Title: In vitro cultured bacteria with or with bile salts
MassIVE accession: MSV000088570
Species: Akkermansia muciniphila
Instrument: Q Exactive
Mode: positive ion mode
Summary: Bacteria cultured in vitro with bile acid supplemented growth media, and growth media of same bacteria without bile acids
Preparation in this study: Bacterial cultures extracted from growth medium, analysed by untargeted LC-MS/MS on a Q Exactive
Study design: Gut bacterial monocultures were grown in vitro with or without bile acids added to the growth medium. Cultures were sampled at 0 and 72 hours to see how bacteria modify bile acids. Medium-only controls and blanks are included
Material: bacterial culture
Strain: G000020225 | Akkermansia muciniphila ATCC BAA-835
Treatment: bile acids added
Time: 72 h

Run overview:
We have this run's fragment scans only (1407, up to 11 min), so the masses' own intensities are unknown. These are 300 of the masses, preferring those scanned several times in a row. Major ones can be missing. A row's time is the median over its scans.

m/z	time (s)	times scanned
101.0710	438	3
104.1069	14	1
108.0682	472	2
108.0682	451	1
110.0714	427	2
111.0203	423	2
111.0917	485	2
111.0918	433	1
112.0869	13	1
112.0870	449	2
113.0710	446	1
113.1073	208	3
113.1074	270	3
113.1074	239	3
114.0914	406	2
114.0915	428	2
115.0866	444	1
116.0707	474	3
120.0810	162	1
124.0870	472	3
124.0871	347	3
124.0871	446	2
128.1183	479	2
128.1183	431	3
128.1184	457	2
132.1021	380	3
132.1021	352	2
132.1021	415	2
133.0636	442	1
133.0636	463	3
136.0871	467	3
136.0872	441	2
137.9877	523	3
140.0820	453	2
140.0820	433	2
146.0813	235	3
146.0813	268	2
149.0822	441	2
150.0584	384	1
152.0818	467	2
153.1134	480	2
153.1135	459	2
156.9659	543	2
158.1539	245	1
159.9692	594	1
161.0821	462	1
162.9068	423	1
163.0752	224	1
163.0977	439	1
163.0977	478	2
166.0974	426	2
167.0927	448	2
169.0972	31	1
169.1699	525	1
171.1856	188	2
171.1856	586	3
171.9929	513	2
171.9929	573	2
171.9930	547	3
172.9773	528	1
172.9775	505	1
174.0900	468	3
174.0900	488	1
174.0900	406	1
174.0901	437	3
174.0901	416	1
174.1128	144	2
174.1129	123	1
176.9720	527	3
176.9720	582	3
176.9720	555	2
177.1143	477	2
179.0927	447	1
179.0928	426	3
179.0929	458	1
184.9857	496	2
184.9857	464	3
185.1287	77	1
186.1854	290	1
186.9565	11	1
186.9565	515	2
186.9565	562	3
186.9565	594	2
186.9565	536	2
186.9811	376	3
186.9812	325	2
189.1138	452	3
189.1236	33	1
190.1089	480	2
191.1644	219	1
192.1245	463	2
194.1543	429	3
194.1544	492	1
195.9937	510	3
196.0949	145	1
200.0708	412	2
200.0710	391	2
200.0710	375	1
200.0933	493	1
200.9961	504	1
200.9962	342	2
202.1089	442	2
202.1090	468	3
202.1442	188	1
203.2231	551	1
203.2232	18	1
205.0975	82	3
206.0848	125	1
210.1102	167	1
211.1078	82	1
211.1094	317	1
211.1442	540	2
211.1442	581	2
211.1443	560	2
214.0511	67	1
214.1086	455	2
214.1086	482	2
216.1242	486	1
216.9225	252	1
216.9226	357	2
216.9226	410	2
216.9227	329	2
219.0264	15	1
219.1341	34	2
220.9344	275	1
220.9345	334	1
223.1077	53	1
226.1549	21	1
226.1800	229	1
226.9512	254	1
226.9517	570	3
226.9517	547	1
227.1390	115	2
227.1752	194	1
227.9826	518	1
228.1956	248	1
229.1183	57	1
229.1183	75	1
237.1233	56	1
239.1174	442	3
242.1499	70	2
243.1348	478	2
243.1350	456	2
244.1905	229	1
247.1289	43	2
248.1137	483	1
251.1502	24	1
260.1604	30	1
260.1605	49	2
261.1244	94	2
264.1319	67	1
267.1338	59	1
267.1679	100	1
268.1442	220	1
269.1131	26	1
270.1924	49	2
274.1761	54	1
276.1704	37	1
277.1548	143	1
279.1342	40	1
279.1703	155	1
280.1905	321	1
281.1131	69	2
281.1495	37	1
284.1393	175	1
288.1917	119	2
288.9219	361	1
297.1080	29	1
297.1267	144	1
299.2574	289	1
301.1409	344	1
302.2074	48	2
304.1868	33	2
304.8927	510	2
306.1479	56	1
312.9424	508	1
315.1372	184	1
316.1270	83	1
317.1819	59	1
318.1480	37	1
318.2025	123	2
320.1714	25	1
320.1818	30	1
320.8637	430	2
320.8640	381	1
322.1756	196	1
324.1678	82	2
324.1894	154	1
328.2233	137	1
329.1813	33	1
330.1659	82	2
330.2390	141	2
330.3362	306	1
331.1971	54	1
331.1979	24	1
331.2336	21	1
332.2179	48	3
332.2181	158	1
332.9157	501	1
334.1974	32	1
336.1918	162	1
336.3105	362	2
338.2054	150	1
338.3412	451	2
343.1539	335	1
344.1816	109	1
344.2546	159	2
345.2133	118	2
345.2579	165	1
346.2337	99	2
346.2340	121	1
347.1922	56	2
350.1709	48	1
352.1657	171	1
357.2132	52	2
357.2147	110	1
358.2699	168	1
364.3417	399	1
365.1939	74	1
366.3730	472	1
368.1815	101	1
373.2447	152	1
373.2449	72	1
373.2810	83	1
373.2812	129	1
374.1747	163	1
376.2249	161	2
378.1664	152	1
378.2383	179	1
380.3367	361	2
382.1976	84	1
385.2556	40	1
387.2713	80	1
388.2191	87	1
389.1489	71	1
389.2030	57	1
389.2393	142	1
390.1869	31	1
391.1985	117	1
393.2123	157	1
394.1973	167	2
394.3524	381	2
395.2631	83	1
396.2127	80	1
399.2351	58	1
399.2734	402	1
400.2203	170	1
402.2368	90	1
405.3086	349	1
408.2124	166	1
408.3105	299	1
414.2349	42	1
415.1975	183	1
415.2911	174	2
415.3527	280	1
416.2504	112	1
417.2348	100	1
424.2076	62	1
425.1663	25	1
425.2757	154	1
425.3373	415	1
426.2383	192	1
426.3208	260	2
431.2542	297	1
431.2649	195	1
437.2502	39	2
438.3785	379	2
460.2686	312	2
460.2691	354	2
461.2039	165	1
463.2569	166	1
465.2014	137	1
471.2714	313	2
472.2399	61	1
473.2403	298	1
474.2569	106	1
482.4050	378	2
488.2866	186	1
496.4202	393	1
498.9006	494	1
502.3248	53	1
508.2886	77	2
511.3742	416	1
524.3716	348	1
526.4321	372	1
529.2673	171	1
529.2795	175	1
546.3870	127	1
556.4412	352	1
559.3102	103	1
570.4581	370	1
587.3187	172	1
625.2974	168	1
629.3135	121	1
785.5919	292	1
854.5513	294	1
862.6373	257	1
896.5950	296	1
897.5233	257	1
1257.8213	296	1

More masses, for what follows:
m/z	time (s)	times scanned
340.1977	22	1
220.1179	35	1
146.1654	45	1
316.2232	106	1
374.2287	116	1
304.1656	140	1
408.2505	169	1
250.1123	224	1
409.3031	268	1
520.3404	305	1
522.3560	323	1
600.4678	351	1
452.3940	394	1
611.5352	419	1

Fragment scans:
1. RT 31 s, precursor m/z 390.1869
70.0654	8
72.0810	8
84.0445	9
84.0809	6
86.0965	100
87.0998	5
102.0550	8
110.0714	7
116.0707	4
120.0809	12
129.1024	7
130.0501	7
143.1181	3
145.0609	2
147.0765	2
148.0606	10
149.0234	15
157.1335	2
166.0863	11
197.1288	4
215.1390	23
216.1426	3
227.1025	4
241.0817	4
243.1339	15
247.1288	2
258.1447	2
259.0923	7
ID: Peaks explained: 215.1390 C10H19N2O3+, 86.0965 C5H12N+. Tentatively Leu-Glu-Glu, CC(C)CC(N)C(=O)NC(CCC(=O)O)C(=O)NC(CCC(=O)O)C(=O)O or a related isomer (C16H27N3O8, [M+H]+). (p = 0.52).
Ranked candidates for C16H27N3O8 [M+H]+:
Leu-Glu-Glu, CC(C)CC(N)C(=O)NC(CCC(=O)O)C(=O)NC(CCC(=O)O)C(=O)O 0.40
Ile-Glu-Glu, CCC(C)C(N)C(=O)NC(CCC(=O)O)C(=O)NC(CCC(=O)O)C(=O)O 0.06
not listed 0.54

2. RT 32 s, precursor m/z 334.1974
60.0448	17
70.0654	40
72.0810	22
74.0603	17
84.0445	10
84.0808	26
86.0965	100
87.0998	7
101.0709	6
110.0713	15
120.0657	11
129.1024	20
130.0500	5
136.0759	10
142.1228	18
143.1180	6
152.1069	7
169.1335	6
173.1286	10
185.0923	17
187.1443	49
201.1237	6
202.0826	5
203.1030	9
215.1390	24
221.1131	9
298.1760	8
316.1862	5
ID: Fragments: 187.1443 C9H19N2O2+, 86.0965 C5H12N+, 84.0808 C5H10N+, 70.0654 C4H8N+. Tentatively Leu-Thr-Thr, CC(C)CC(N)C(=O)NC(C(=O)NC(C(=O)O)C(C)O)C(C)O or a related isomer (C14H27N3O6, [M+H]+). (p = 0.51).
Ranked candidates for C14H27N3O6 [M+H]+:
Leu-Thr-Thr, CC(C)CC(N)C(=O)NC(C(=O)NC(C(=O)O)C(C)O)C(C)O 0.28
Ile-Thr-Thr, CCC(C)C(N)C(=O)NC(C(=O)NC(C(=O)O)C(C)O)C(C)O 0.08
not listed 0.64

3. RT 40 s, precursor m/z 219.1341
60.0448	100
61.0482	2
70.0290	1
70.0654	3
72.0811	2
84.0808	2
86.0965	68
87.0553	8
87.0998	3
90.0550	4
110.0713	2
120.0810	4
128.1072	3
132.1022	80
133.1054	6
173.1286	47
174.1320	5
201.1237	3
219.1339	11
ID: Fragments: 173.1286 C8H17N2O2+, 132.1022 C6H14NO2+, 90.0550 C3H8NO2+, 87.0553 C3H7N2O+, 86.0965 C5H12N+, 60.0448 C2H6NO+. Putatively Serylleucine (C9H18N2O4, [M+H]+): CC(C)CC(NC(=O)C(N)CO)C(=O)O Regioisomers cannot be ruled out by MS2.

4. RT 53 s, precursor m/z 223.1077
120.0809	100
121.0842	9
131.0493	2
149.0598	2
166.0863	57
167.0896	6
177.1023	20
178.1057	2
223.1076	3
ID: Neutral losses: CH2O2 (formic acid (or H2O + CO)) to 177.1023. Marker ions: 120.0809 phenylalanine immonium. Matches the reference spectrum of Glycyl-L-phenylalanine. Formula C11H14N2O3, ion [M+H]+, structure NCC(=O)NC(Cc1ccccc1)C(=O)O.

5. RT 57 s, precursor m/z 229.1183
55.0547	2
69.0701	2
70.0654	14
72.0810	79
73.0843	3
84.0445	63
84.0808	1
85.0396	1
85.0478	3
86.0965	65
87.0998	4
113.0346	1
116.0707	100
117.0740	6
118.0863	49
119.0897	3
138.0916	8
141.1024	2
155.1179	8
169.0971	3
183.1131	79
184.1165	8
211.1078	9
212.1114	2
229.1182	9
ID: Assigned ions: 183.1131 C9H15N2O2+, 116.0707 C5H10NO2+. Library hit: Pyroglutamylvaline; C10H16N2O4; [M+H]+; CC(C)C(NC(=O)C1CCC(=O)N1)C(=O)O.

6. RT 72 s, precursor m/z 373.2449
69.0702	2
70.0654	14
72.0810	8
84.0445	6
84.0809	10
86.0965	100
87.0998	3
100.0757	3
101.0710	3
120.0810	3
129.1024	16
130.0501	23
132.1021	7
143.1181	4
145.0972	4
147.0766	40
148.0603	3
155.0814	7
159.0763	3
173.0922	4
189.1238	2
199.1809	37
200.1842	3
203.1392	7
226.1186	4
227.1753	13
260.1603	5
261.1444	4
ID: Peaks explained: 147.0766 C5H11N2O3+, 86.0965 C5H12N+. Tentatively Ile-Ile-Gln, CCC(C)C(N)C(=O)NC(C(=O)NC(CCC(N)=O)C(=O)O)C(C)CC or a related isomer (C17H32N4O5, [M+H]+). (p = 0.52). Likely class: Polypeptides.
Ranked candidates for C17H32N4O5 [M+H]+:
Ile-Ile-Gln, CCC(C)C(N)C(=O)NC(C(=O)NC(CCC(N)=O)C(=O)O)C(C)CC 0.12
Ile-Leu-Gln, CCC(C)C(N)C(=O)NC(CC(C)C)C(=O)NC(CCC(N)=O)C(=O)O 0.04
Leu-Leu-Gln, CC(C)CC(N)C(=O)NC(CC(C)C)C(=O)NC(CCC(N)=O)C(=O)O 0.03
not listed 0.81

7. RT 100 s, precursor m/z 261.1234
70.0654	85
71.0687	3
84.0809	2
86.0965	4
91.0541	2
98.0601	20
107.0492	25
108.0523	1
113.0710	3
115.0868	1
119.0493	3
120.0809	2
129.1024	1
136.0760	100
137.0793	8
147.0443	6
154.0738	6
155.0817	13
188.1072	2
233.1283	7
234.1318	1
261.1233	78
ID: Assigned product ions: 136.0760 C8H10NO+, 107.0492 C7H7O+, 98.0601 C5H8NO+, 70.0654 C4H8N+. Level 2: cyclo(tyrosyl-prolyl) | C14H16N2O3 | [M+H]+ | O=C1C(Cc2ccc(O)cc2)N=C(O)C2CCCN12

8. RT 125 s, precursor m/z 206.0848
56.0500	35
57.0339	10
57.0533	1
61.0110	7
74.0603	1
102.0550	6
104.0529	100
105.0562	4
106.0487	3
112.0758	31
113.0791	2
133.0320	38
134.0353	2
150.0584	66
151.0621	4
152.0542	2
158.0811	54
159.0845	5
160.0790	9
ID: Fragments: 158.0811 C7H12NO3+, 150.0584 C5H12NO2S+, 133.0320 C5H9O2S+, 104.0529 C4H10NS+. Level 2: C8H15NO3S | [M+H]+ | CCC(=O)NC(CCSC)C(=O)O

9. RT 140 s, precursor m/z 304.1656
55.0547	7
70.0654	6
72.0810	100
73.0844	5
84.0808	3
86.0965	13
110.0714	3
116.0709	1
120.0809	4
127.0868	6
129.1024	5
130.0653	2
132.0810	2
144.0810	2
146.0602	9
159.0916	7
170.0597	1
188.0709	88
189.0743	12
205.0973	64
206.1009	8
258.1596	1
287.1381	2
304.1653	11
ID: Peaks explained: 205.0973 C11H13N2O2+, 188.0709 C11H10NO2+, 146.0602 C9H8NO+, 86.0965 C5H12N+, 72.0810 C4H10N+, 55.0547 C4H7+. Level 2: Val-trp | C16H21N3O3 | [M+H]+ | CC(C)C(N)C(=O)NC(Cc1c[nH]c2ccccc12)C(=O)O

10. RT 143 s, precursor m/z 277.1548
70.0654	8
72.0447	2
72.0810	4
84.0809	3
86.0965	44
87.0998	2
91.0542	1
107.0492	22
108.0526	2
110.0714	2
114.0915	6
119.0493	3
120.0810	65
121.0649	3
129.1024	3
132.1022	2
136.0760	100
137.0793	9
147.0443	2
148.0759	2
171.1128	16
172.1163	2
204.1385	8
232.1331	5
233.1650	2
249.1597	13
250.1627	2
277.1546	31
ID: Fragment formulas: 249.1597 C14H21N2O2+, 204.1385 C13H18NO+, 171.1128 C8H15N2O2+, 136.0760 C8H10NO+, 107.0492 C7H7O+, 86.0965 C5H12N+. Formula C15H20N2O3, ion [M+H]+. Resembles Cyclo(Tyr-Leu) (CC(C)CC1NC(=O)C(Cc2ccc(O)cc2)NC1=O) but not peak for peak; possibly an isomer.

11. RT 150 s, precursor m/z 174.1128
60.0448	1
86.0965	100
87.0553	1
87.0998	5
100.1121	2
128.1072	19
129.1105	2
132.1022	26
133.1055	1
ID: Peaks explained: 132.1022 C6H14NO2+, 128.1072 C7H14NO+, 86.0965 C5H12N+. N-acetyl-l-leucine, C8H15NO3, [M+H]+, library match (level 2). SMILES CC(=O)NC(CC(C)C)C(=O)O Could also be N-Acetyl-D-allo-isoleucine (CCC(C)C(NC(C)=O)C(=O)O).

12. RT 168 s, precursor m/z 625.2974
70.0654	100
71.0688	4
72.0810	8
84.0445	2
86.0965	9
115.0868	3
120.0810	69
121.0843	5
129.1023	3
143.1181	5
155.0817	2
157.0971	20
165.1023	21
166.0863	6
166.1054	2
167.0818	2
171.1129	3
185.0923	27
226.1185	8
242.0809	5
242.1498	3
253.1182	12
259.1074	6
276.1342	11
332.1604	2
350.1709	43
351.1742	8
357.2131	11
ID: Fragments: 350.1709 C17H24N3O5+, 185.0923 C8H13N2O3+, 120.0810 C8H10N+, 70.0654 C4H8N+. Tentatively NC(=O)CCC(NC(=O)C(N)Cc1ccccc1)C(=O)N1CCCC1C(=O)NC(CO)C(=O)NC(Cc1ccccc1)C(=O)O or a related isomer (C31H40N6O8, [M+H]+). (p = 0.61) Likely class: Carboxylic acids and derivatives.

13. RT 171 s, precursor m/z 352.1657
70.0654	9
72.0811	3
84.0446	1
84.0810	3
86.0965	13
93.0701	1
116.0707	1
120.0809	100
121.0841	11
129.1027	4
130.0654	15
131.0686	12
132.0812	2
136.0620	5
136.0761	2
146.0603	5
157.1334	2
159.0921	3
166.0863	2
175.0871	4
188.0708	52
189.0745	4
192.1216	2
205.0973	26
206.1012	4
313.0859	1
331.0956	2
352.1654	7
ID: Fragments: 205.0973 C11H13N2O2+, 188.0708 C11H10NO2+, 120.0809 C8H10N+. [M+H]+ of H-phe-trp-oh (C20H21N3O3); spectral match. NC(Cc1ccccc1)C(=O)NC(Cc1c[nH]c2ccccc12)C(=O)O

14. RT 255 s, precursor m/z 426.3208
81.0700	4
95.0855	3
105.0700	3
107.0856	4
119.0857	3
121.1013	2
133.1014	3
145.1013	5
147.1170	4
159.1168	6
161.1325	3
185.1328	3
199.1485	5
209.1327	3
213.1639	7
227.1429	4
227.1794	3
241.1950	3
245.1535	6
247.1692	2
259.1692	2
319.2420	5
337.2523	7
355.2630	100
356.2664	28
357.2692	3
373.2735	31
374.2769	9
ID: Assigned ions: 373.2735 C24H37O3+, 355.2630 C24H35O2+, 337.2523 C24H33O+, 213.1639 C16H21+. Putatively cholic acid (C24H40O5, [M+NH4]+): CC(CCC(=O)O)C1CCC2C3C(O)CC4CC(O)CCC4(C)C3CC(O)C12C

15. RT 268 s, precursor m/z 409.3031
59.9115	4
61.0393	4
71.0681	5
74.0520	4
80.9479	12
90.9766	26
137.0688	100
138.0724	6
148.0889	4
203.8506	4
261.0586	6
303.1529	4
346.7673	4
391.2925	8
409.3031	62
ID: Tentatively 3-hydroxyhexadecanoyl ornithine, CCCCCCCCCCCCCC(O)CC(=O)NC(CCCN)C(=O)O or a related isomer (C21H42N2O4, [M+Na]+). Another ion of the same compound would help confirm this. (p = 0.63)

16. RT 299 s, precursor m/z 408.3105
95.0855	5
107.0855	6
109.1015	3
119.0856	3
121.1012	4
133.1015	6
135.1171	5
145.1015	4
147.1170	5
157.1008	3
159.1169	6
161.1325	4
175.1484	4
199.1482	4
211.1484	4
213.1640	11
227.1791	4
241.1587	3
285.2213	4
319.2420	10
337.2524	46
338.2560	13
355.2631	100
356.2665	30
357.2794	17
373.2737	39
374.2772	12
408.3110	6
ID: Mass differences fit H2O + NH3 to 373.2737. Fragment formulas: 355.2631 C24H35O2+, 337.2524 C24H33O+. Tentatively 7alpha-hydroxy-3-oxo-5beta-cholan-24-oate, CC(CCC(=O)O)C1CCC2C3C(O)CC4CC(=O)CCC4(C)C3CCC12C or a related isomer (C24H38O4, [M+NH4]+). (p = 0.69). Likely class: Steroids and steroid derivatives.
Ranked candidates for C24H38O4 [M+NH4]+:
7alpha-hydroxy-3-oxo-5beta-cholan-24-oate, CC(CCC(=O)O)C1CCC2C3C(O)CC4CC(=O)CCC4(C)C3CCC12C 0.42
12alpha-hydroxy-3-oxo-5beta-cholan-24-oate, CC(CCC(=O)O)C1CCC2C3CCC4CC(=O)CCC4(C)C3CC(O)C12C 0.24
3beta-Hydroxy-11-oxo-5beta-cholan-24-oic Acid, CC(CCC(=O)O)C1CCC2C3CCC4CC(O)CCC4(C)C3C(=O)CC12C 0.06
CC(CCC(=O)O)C1CCC2C3CC(=O)C4CC(O)CCC4(C)C3CCC12C 0.05
not listed 0.23

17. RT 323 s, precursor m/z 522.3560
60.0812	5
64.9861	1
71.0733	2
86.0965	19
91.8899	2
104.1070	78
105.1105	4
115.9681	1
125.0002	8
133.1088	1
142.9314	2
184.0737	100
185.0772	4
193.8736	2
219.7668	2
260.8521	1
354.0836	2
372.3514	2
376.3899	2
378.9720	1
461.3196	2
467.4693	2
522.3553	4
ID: Fragments: 184.0737 C5H15NO4P+, 104.1070 C5H14NO+, 86.0965 C5H12N+. Lipid: LPC 18:1 (C26H52NO7P, [M+H]+).

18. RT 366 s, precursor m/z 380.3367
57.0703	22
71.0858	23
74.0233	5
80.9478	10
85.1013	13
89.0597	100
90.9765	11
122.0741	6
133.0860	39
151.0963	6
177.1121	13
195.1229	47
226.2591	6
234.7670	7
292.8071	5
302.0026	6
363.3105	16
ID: Mass differences fit NH3 to 363.3105. Assigned product ions: 363.3105 C20H43O5+, 195.1229 C8H19O5+, 151.0963 C6H15O4+, 85.1013 C6H13+, 71.0858 C5H11+, 57.0703 C4H9+. [M+NH4]+ of C20H42O5; probably 3,6,9,12-Tetraoxatetracosan-1-ol, CCCCCCCCCCCCOCCOCCOCCOCCO or a near isomer. (p = 0.78)

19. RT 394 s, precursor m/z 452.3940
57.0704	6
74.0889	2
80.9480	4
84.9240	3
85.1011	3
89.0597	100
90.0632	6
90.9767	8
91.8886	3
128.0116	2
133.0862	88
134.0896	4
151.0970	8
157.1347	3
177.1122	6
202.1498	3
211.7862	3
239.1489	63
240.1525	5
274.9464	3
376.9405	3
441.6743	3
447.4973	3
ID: Fragment formulas: 239.1489 C10H23O6+, 151.0970 C6H15O4+, 57.0704 C4H9+. [M+NH4]+ of C24H50O6; probably CCCCCCCCCCCCCCOCCOCCOCCOCCOCCO or a near isomer. (p = 0.73)

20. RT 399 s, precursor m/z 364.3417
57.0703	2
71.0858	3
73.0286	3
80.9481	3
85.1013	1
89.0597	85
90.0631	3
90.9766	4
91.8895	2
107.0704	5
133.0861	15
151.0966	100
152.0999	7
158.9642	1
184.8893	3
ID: Peaks explained: 151.0966 C6H15O4+, 107.0704 C4H11O3+. Tentatively 2-[2-(2-tetradecoxyethoxy)ethoxy]ethanol, CCCCCCCCCCCCCCOCCOCCOCCO or a related isomer (C20H42O4, [M+NH4]+). (p = 0.52)

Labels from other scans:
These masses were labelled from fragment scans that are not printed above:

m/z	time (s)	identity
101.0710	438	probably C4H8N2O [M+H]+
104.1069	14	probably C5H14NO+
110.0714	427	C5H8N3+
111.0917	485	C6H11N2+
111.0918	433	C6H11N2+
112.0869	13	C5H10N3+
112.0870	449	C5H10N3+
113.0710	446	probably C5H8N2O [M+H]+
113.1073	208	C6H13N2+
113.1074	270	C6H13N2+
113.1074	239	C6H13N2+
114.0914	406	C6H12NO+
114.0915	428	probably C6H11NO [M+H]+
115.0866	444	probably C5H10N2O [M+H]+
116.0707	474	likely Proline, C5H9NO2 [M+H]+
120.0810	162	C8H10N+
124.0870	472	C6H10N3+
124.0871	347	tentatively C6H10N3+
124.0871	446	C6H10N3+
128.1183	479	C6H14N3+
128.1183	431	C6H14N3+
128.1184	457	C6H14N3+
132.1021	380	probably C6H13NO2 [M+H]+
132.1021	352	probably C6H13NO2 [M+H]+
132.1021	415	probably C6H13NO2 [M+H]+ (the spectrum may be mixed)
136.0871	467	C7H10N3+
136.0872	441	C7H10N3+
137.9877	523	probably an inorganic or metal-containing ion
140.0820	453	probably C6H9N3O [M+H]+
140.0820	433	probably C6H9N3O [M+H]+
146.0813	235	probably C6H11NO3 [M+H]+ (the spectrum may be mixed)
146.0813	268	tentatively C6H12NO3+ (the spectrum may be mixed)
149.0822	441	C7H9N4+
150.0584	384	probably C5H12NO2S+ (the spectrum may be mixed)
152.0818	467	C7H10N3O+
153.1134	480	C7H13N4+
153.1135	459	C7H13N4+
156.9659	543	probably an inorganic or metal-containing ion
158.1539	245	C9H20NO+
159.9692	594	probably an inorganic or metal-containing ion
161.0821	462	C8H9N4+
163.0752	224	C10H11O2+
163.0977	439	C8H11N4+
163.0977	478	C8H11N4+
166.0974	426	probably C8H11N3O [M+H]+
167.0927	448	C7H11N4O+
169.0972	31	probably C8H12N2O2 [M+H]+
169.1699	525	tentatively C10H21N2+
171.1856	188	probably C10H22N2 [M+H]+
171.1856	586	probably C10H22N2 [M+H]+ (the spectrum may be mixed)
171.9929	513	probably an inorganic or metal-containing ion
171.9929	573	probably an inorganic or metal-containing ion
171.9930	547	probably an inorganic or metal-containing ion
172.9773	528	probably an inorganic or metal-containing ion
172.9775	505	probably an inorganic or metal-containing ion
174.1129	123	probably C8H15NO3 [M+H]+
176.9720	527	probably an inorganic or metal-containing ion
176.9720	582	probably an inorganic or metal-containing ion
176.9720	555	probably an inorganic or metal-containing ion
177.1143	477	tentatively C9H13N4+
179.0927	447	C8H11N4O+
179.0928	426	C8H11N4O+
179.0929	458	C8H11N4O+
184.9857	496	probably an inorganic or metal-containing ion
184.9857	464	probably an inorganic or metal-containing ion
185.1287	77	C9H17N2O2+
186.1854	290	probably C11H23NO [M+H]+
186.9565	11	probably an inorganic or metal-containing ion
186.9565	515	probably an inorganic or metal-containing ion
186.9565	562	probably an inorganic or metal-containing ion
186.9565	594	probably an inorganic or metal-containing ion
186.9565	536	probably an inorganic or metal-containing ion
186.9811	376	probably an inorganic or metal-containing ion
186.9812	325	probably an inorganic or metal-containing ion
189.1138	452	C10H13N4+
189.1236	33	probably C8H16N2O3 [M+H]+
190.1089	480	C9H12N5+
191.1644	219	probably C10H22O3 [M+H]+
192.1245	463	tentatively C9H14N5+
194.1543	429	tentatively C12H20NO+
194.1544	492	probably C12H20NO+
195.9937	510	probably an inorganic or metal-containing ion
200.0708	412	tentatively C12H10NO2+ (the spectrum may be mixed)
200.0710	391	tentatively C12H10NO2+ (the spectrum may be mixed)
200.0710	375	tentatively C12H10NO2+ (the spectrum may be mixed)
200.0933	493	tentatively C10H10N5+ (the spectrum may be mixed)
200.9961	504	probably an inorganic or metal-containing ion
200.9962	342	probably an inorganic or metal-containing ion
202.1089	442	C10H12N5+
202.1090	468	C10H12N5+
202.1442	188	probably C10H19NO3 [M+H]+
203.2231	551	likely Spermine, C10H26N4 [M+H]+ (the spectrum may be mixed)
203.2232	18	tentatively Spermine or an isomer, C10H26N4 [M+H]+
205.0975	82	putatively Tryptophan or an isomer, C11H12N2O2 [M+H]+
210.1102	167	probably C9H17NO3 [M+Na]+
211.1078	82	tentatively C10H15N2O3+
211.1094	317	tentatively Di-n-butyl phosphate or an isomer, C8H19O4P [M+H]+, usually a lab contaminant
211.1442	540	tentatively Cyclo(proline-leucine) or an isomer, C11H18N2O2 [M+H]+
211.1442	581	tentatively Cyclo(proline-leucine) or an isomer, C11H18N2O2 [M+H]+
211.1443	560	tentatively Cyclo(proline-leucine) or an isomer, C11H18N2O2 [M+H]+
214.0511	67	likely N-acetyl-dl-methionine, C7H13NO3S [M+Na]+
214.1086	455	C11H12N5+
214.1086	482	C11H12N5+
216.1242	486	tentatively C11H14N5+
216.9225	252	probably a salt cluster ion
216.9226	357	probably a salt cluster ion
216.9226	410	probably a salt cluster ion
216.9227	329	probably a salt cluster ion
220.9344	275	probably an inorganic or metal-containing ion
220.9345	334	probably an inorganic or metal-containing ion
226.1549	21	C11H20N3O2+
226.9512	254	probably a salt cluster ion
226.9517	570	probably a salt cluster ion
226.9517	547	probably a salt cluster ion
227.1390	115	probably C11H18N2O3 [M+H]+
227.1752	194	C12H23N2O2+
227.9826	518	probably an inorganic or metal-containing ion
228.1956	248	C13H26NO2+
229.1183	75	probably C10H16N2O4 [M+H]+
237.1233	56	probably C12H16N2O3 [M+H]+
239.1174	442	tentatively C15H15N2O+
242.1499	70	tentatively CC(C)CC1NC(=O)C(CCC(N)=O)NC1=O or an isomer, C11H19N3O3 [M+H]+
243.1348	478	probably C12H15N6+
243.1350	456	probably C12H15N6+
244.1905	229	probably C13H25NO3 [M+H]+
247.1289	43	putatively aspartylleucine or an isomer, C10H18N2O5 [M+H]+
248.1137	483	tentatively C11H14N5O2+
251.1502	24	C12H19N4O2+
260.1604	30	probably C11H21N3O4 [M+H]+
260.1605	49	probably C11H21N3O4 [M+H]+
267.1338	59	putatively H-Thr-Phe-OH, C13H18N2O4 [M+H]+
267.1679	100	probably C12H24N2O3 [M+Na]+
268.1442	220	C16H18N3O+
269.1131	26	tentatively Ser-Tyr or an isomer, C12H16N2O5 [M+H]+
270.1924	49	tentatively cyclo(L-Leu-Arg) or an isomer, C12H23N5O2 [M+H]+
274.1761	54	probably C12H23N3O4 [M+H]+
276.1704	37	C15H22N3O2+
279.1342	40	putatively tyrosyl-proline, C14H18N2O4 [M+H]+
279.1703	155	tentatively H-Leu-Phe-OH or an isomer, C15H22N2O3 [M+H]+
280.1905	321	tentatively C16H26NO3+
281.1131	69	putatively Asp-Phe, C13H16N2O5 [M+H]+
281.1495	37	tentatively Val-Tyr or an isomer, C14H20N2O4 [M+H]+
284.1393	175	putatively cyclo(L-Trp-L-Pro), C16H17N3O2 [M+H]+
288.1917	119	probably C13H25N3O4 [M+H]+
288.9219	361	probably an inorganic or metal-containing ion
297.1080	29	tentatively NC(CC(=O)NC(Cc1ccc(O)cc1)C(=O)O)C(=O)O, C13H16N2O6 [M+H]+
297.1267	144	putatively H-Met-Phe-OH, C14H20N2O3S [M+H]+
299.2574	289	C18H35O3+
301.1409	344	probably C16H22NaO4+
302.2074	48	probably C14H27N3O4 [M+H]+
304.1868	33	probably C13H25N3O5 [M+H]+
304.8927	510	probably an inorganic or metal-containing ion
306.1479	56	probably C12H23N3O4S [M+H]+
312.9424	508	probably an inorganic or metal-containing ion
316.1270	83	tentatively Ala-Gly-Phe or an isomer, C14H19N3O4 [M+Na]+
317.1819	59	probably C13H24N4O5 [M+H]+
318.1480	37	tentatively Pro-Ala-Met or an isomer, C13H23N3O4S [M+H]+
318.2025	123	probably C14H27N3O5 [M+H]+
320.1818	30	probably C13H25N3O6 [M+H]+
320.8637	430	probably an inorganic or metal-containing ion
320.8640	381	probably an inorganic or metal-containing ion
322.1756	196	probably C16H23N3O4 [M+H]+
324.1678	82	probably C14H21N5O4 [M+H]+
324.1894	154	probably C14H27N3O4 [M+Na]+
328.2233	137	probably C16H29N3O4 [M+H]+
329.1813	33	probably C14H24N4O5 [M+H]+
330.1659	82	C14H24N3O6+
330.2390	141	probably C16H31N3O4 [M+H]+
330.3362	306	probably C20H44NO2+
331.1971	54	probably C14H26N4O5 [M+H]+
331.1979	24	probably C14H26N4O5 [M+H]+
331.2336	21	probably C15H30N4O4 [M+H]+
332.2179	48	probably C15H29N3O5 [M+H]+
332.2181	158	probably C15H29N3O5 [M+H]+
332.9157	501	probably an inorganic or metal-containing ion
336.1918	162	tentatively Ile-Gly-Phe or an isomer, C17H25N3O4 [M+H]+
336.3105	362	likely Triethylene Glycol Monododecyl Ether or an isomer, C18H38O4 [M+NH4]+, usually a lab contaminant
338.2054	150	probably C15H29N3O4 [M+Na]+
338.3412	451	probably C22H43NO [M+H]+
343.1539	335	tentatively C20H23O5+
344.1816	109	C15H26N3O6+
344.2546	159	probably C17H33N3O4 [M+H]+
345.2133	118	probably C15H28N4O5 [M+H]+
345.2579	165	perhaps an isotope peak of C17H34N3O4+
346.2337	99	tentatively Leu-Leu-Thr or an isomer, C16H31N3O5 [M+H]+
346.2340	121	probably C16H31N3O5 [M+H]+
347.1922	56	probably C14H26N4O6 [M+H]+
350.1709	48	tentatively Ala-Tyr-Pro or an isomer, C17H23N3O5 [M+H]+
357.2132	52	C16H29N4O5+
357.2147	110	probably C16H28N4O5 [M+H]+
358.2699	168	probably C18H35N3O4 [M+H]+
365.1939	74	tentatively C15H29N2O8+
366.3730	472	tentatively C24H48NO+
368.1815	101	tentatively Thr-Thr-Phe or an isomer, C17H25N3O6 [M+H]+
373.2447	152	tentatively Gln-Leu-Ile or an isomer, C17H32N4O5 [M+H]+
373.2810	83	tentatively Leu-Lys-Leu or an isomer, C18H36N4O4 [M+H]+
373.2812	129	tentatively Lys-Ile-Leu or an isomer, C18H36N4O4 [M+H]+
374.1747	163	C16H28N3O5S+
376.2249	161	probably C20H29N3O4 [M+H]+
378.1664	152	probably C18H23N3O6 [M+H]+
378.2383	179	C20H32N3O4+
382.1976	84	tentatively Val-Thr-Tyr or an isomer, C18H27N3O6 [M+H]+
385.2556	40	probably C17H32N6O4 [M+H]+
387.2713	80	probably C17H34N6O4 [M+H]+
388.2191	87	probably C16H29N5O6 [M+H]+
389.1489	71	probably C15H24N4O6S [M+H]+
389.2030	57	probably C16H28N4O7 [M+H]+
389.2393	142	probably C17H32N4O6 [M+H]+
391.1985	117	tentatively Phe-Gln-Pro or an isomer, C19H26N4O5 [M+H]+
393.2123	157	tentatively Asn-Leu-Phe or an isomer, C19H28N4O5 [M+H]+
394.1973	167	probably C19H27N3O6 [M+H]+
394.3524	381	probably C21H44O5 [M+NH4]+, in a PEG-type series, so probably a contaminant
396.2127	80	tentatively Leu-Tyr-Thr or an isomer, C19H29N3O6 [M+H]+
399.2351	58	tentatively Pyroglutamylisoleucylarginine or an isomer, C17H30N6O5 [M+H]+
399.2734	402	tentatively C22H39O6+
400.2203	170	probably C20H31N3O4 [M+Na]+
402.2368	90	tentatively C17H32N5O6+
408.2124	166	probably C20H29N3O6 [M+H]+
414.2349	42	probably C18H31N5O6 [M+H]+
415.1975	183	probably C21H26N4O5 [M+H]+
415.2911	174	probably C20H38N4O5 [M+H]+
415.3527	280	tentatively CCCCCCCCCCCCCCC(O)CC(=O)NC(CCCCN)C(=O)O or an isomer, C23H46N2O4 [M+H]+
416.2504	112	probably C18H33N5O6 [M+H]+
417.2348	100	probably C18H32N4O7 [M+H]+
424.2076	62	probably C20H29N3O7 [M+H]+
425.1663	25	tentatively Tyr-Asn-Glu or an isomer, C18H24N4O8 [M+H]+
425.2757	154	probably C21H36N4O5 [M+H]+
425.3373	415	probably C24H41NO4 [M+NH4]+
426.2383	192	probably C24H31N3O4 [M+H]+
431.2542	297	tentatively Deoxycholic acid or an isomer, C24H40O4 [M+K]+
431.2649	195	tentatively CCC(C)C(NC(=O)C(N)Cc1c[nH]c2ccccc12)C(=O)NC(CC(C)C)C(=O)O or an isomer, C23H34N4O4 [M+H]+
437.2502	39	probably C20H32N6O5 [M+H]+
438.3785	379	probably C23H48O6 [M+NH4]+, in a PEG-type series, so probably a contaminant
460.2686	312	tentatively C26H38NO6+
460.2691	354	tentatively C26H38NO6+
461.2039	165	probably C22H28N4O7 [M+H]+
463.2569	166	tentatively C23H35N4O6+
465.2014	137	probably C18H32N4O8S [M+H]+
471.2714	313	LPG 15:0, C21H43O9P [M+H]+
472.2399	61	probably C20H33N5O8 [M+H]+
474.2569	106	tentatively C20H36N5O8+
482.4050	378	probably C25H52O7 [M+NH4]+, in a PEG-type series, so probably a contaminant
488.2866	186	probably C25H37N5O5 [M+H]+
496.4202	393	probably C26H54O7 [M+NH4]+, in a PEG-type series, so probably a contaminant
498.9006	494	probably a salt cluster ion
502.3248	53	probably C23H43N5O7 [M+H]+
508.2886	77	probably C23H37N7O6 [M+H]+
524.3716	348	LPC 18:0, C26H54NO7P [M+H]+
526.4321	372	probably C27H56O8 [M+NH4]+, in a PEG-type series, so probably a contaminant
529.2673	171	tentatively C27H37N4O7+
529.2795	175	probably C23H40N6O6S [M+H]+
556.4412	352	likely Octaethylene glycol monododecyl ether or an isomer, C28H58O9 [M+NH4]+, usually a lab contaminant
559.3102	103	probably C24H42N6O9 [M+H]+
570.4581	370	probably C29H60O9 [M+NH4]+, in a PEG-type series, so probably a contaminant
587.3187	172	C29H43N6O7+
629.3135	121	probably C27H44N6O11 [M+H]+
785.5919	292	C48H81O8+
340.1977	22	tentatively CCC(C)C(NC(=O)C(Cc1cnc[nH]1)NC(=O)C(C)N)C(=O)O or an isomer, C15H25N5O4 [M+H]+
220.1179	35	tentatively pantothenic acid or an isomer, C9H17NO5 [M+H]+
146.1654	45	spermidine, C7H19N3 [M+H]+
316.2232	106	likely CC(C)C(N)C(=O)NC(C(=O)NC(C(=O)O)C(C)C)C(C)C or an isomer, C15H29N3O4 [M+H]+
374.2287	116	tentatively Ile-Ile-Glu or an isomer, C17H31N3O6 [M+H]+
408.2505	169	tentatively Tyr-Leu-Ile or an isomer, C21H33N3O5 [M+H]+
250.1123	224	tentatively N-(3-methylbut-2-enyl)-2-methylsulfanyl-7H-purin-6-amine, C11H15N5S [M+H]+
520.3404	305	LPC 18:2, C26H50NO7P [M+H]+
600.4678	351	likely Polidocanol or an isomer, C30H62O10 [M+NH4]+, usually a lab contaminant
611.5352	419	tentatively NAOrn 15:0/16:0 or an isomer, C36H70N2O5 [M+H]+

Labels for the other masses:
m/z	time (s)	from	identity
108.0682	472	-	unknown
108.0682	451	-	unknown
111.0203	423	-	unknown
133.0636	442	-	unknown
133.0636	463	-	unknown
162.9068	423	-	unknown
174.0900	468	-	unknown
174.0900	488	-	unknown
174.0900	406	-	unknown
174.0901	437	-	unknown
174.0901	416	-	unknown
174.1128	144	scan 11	putatively N-acetyl-l-leucine or an isomer, C8H15NO3 [M+H]+
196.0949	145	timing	probably [M+Na]+ of the molecule that gives 174.1128 (putatively N-acetyl-l-leucine or an isomer)
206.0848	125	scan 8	putatively CCC(=O)NC(CCSC)C(=O)O, C8H15NO3S [M+H]+
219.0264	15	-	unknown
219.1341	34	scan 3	putatively Serylleucine or an isomer, C9H18N2O4 [M+H]+
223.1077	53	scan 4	putatively Glycyl-L-phenylalanine, C11H14N2O3 [M+H]+
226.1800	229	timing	probably [M+H-H2O]+ of the molecule that gives 244.1905 (C13H25NO3)
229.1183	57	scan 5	putatively Pyroglutamylvaline, C10H16N2O4 [M+H]+
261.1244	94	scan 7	putatively cyclo(tyrosyl-prolyl), C14H16N2O3 [M+H]+
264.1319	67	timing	probably [M+Na]+ of the molecule that gives 242.1499 (tentatively CC(C)CC1NC(=O)C(CCC(N)=O)NC1=O or an isomer)
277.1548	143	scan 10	tentatively Cyclo(Tyr-Leu) or an isomer, C15H20N2O3 [M+H]+
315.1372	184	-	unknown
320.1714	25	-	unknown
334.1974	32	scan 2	tentatively Leu-Thr-Thr or an isomer, C14H27N3O6 [M+H]+
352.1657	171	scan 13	putatively H-phe-trp-oh, C20H21N3O3 [M+H]+
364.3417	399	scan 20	tentatively 2-[2-(2-tetradecoxyethoxy)ethoxy]ethanol or an isomer, C20H42O4 [M+NH4]+, usually a lab contaminant
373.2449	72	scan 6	tentatively Ile-Ile-Gln or an isomer, C17H32N4O5 [M+H]+
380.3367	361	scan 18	likely 3,6,9,12-Tetraoxatetracosan-1-ol or an isomer, C20H42O5 [M+NH4]+, usually a lab contaminant
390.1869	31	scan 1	tentatively Leu-Glu-Glu or an isomer, C16H27N3O8 [M+H]+
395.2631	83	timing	probably [M+Na]+ of the molecule that gives 373.2810 (tentatively Leu-Lys-Leu or an isomer)
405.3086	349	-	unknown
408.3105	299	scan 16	tentatively 7alpha-hydroxy-3-oxo-5beta-cholan-24-oate or an isomer, C24H38O4 [M+NH4]+
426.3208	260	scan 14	putatively cholic acid, C24H40O5 [M+NH4]+
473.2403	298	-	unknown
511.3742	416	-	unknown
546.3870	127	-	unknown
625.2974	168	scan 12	tentatively NC(=O)CCC(NC(=O)C(N)Cc1ccccc1)C(=O)N1CCCC1C(=O)NC(CO)C(=O)NC(Cc1ccccc1)C(=O)O or an isomer, C31H40N6O8 [M+H]+
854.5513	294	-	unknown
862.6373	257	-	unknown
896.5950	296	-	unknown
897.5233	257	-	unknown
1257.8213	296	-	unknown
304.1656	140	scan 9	putatively Val-trp, C16H21N3O3 [M+H]+
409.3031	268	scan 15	tentatively 3-hydroxyhexadecanoyl ornithine or an isomer, C21H42N2O4 [M+Na]+
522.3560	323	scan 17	LPC 18:1, C26H52NO7P [M+H]+
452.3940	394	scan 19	likely CCCCCCCCCCCCCCOCCOCCOCCOCCOCCO or an isomer, C24H50O6 [M+NH4]+, usually a lab contaminant

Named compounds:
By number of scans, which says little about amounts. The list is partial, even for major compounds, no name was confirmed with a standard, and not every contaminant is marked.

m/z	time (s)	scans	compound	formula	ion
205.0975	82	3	putatively Tryptophan or an isomer	C11H12N2O2	[M+H]+
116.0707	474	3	likely Proline	C5H9NO2	[M+H]+
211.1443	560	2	tentatively Cyclo(proline-leucine) or an isomer	C11H18N2O2	[M+H]+
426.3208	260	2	putatively cholic acid	C24H40O5	[M+NH4]+
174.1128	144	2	putatively N-acetyl-l-leucine or an isomer	C8H15NO3	[M+H]+
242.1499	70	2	tentatively CC(C)CC1NC(=O)C(CCC(N)=O)NC1=O or an isomer	C11H19N3O3	[M+H]+
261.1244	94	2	putatively cyclo(tyrosyl-prolyl)	C14H16N2O3	[M+H]+
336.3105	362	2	likely Triethylene Glycol Monododecyl Ether or an isomer, usually a lab contaminant	C18H38O4	[M+NH4]+
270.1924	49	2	tentatively cyclo(L-Leu-Arg) or an isomer	C12H23N5O2	[M+H]+
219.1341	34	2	putatively Serylleucine or an isomer	C9H18N2O4	[M+H]+
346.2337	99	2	tentatively Leu-Leu-Thr or an isomer	C16H31N3O5	[M+H]+
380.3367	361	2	likely 3,6,9,12-Tetraoxatetracosan-1-ol or an isomer, usually a lab contaminant	C20H42O5	[M+NH4]+
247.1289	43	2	putatively aspartylleucine or an isomer	C10H18N2O5	[M+H]+
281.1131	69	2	putatively Asp-Phe	C13H16N2O5	[M+H]+
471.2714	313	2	LPG 15:0	C21H43O9P	[M+H]+
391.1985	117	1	tentatively Phe-Gln-Pro or an isomer	C19H26N4O5	[M+H]+
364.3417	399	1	tentatively 2-[2-(2-tetradecoxyethoxy)ethoxy]ethanol or an isomer, usually a lab contaminant	C20H42O4	[M+NH4]+
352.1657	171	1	putatively H-phe-trp-oh	C20H21N3O3	[M+H]+
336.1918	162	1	tentatively Ile-Gly-Phe or an isomer	C17H25N3O4	[M+H]+
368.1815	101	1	tentatively Thr-Thr-Phe or an isomer	C17H25N3O6	[M+H]+
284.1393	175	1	putatively cyclo(L-Trp-L-Pro)	C16H17N3O2	[M+H]+
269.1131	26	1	tentatively Ser-Tyr or an isomer	C12H16N2O5	[M+H]+
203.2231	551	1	likely Spermine (the spectrum may be mixed)	C10H26N4	[M+H]+
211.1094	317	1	tentatively Di-n-butyl phosphate or an isomer, usually a lab contaminant	C8H19O4P	[M+H]+
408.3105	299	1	tentatively 7alpha-hydroxy-3-oxo-5beta-cholan-24-oate or an isomer	C24H38O4	[M+NH4]+
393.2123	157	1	tentatively Asn-Leu-Phe or an isomer	C19H28N4O5	[M+H]+
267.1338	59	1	putatively H-Thr-Phe-OH	C13H18N2O4	[M+H]+
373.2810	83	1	tentatively Leu-Lys-Leu or an isomer	C18H36N4O4	[M+H]+
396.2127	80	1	tentatively Leu-Tyr-Thr or an isomer	C19H29N3O6	[M+H]+
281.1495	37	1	tentatively Val-Tyr or an isomer	C14H20N2O4	[M+H]+
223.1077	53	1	putatively Glycyl-L-phenylalanine	C11H14N2O3	[M+H]+
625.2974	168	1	tentatively NC(=O)CCC(NC(=O)C(N)Cc1ccccc1)C(=O)N1CCCC1C(=O)NC(CO)C(=O)NC(Cc1ccccc1)C(=O)O or an isomer	C31H40N6O8	[M+H]+
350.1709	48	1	tentatively Ala-Tyr-Pro or an isomer	C17H23N3O5	[M+H]+
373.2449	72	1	tentatively Ile-Ile-Gln or an isomer	C17H32N4O5	[M+H]+
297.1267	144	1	putatively H-Met-Phe-OH	C14H20N2O3S	[M+H]+
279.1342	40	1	putatively tyrosyl-proline	C14H18N2O4	[M+H]+
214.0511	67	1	likely N-acetyl-dl-methionine	C7H13NO3S	[M+Na]+
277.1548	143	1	tentatively Cyclo(Tyr-Leu) or an isomer	C15H20N2O3	[M+H]+
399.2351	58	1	tentatively Pyroglutamylisoleucylarginine or an isomer	C17H30N6O5	[M+H]+
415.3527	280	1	tentatively CCCCCCCCCCCCCCC(O)CC(=O)NC(CCCCN)C(=O)O or an isomer	C23H46N2O4	[M+H]+
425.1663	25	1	tentatively Tyr-Asn-Glu or an isomer	C18H24N4O8	[M+H]+
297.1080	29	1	tentatively NC(CC(=O)NC(Cc1ccc(O)cc1)C(=O)O)C(=O)O	C13H16N2O6	[M+H]+
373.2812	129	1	tentatively Lys-Ile-Leu or an isomer	C18H36N4O4	[M+H]+
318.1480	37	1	tentatively Pro-Ala-Met or an isomer	C13H23N3O4S	[M+H]+
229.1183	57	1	putatively Pyroglutamylvaline	C10H16N2O4	[M+H]+
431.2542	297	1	tentatively Deoxycholic acid or an isomer	C24H40O4	[M+K]+
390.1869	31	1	tentatively Leu-Glu-Glu or an isomer	C16H27N3O8	[M+H]+
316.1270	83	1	tentatively Ala-Gly-Phe or an isomer	C14H19N3O4	[M+Na]+
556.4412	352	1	likely Octaethylene glycol monododecyl ether or an isomer, usually a lab contaminant	C28H58O9	[M+NH4]+
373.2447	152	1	tentatively Gln-Leu-Ile or an isomer	C17H32N4O5	[M+H]+
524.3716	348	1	LPC 18:0	C26H54NO7P	[M+H]+
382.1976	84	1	tentatively Val-Thr-Tyr or an isomer	C18H27N3O6	[M+H]+
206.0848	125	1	putatively CCC(=O)NC(CCSC)C(=O)O	C8H15NO3S	[M+H]+
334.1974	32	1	tentatively Leu-Thr-Thr or an isomer	C14H27N3O6	[M+H]+
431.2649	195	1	tentatively CCC(C)C(NC(=O)C(N)Cc1c[nH]c2ccccc12)C(=O)NC(CC(C)C)C(=O)O or an isomer	C23H34N4O4	[M+H]+
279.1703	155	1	tentatively H-Leu-Phe-OH or an isomer	C15H22N2O3	[M+H]+
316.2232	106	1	likely CC(C)C(N)C(=O)NC(C(=O)NC(C(=O)O)C(C)C)C(C)C or an isomer	C15H29N3O4	[M+H]+
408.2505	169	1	tentatively Tyr-Leu-Ile or an isomer	C21H33N3O5	[M+H]+
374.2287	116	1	tentatively Ile-Ile-Glu or an isomer	C17H31N3O6	[M+H]+
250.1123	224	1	tentatively N-(3-methylbut-2-enyl)-2-methylsulfanyl-7H-purin-6-amine	C11H15N5S	[M+H]+
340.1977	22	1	tentatively CCC(C)C(NC(=O)C(Cc1cnc[nH]1)NC(=O)C(C)N)C(=O)O or an isomer	C15H25N5O4	[M+H]+
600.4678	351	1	likely Polidocanol or an isomer, usually a lab contaminant	C30H62O10	[M+NH4]+
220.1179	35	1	tentatively pantothenic acid or an isomer	C9H17NO5	[M+H]+
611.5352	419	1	tentatively NAOrn 15:0/16:0 or an isomer	C36H70N2O5	[M+H]+
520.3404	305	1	LPC 18:2	C26H50NO7P	[M+H]+
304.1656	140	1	putatively Val-trp	C16H21N3O3	[M+H]+
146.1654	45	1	spermidine	C7H19N3	[M+H]+
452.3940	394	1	likely CCCCCCCCCCCCCCOCCOCCOCCOCCOCCO or an isomer, usually a lab contaminant	C24H50O6	[M+NH4]+
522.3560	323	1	LPC 18:1	C26H52NO7P	[M+H]+
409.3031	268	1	tentatively 3-hydroxyhexadecanoyl ornithine or an isomer	C21H42N2O4	[M+Na]+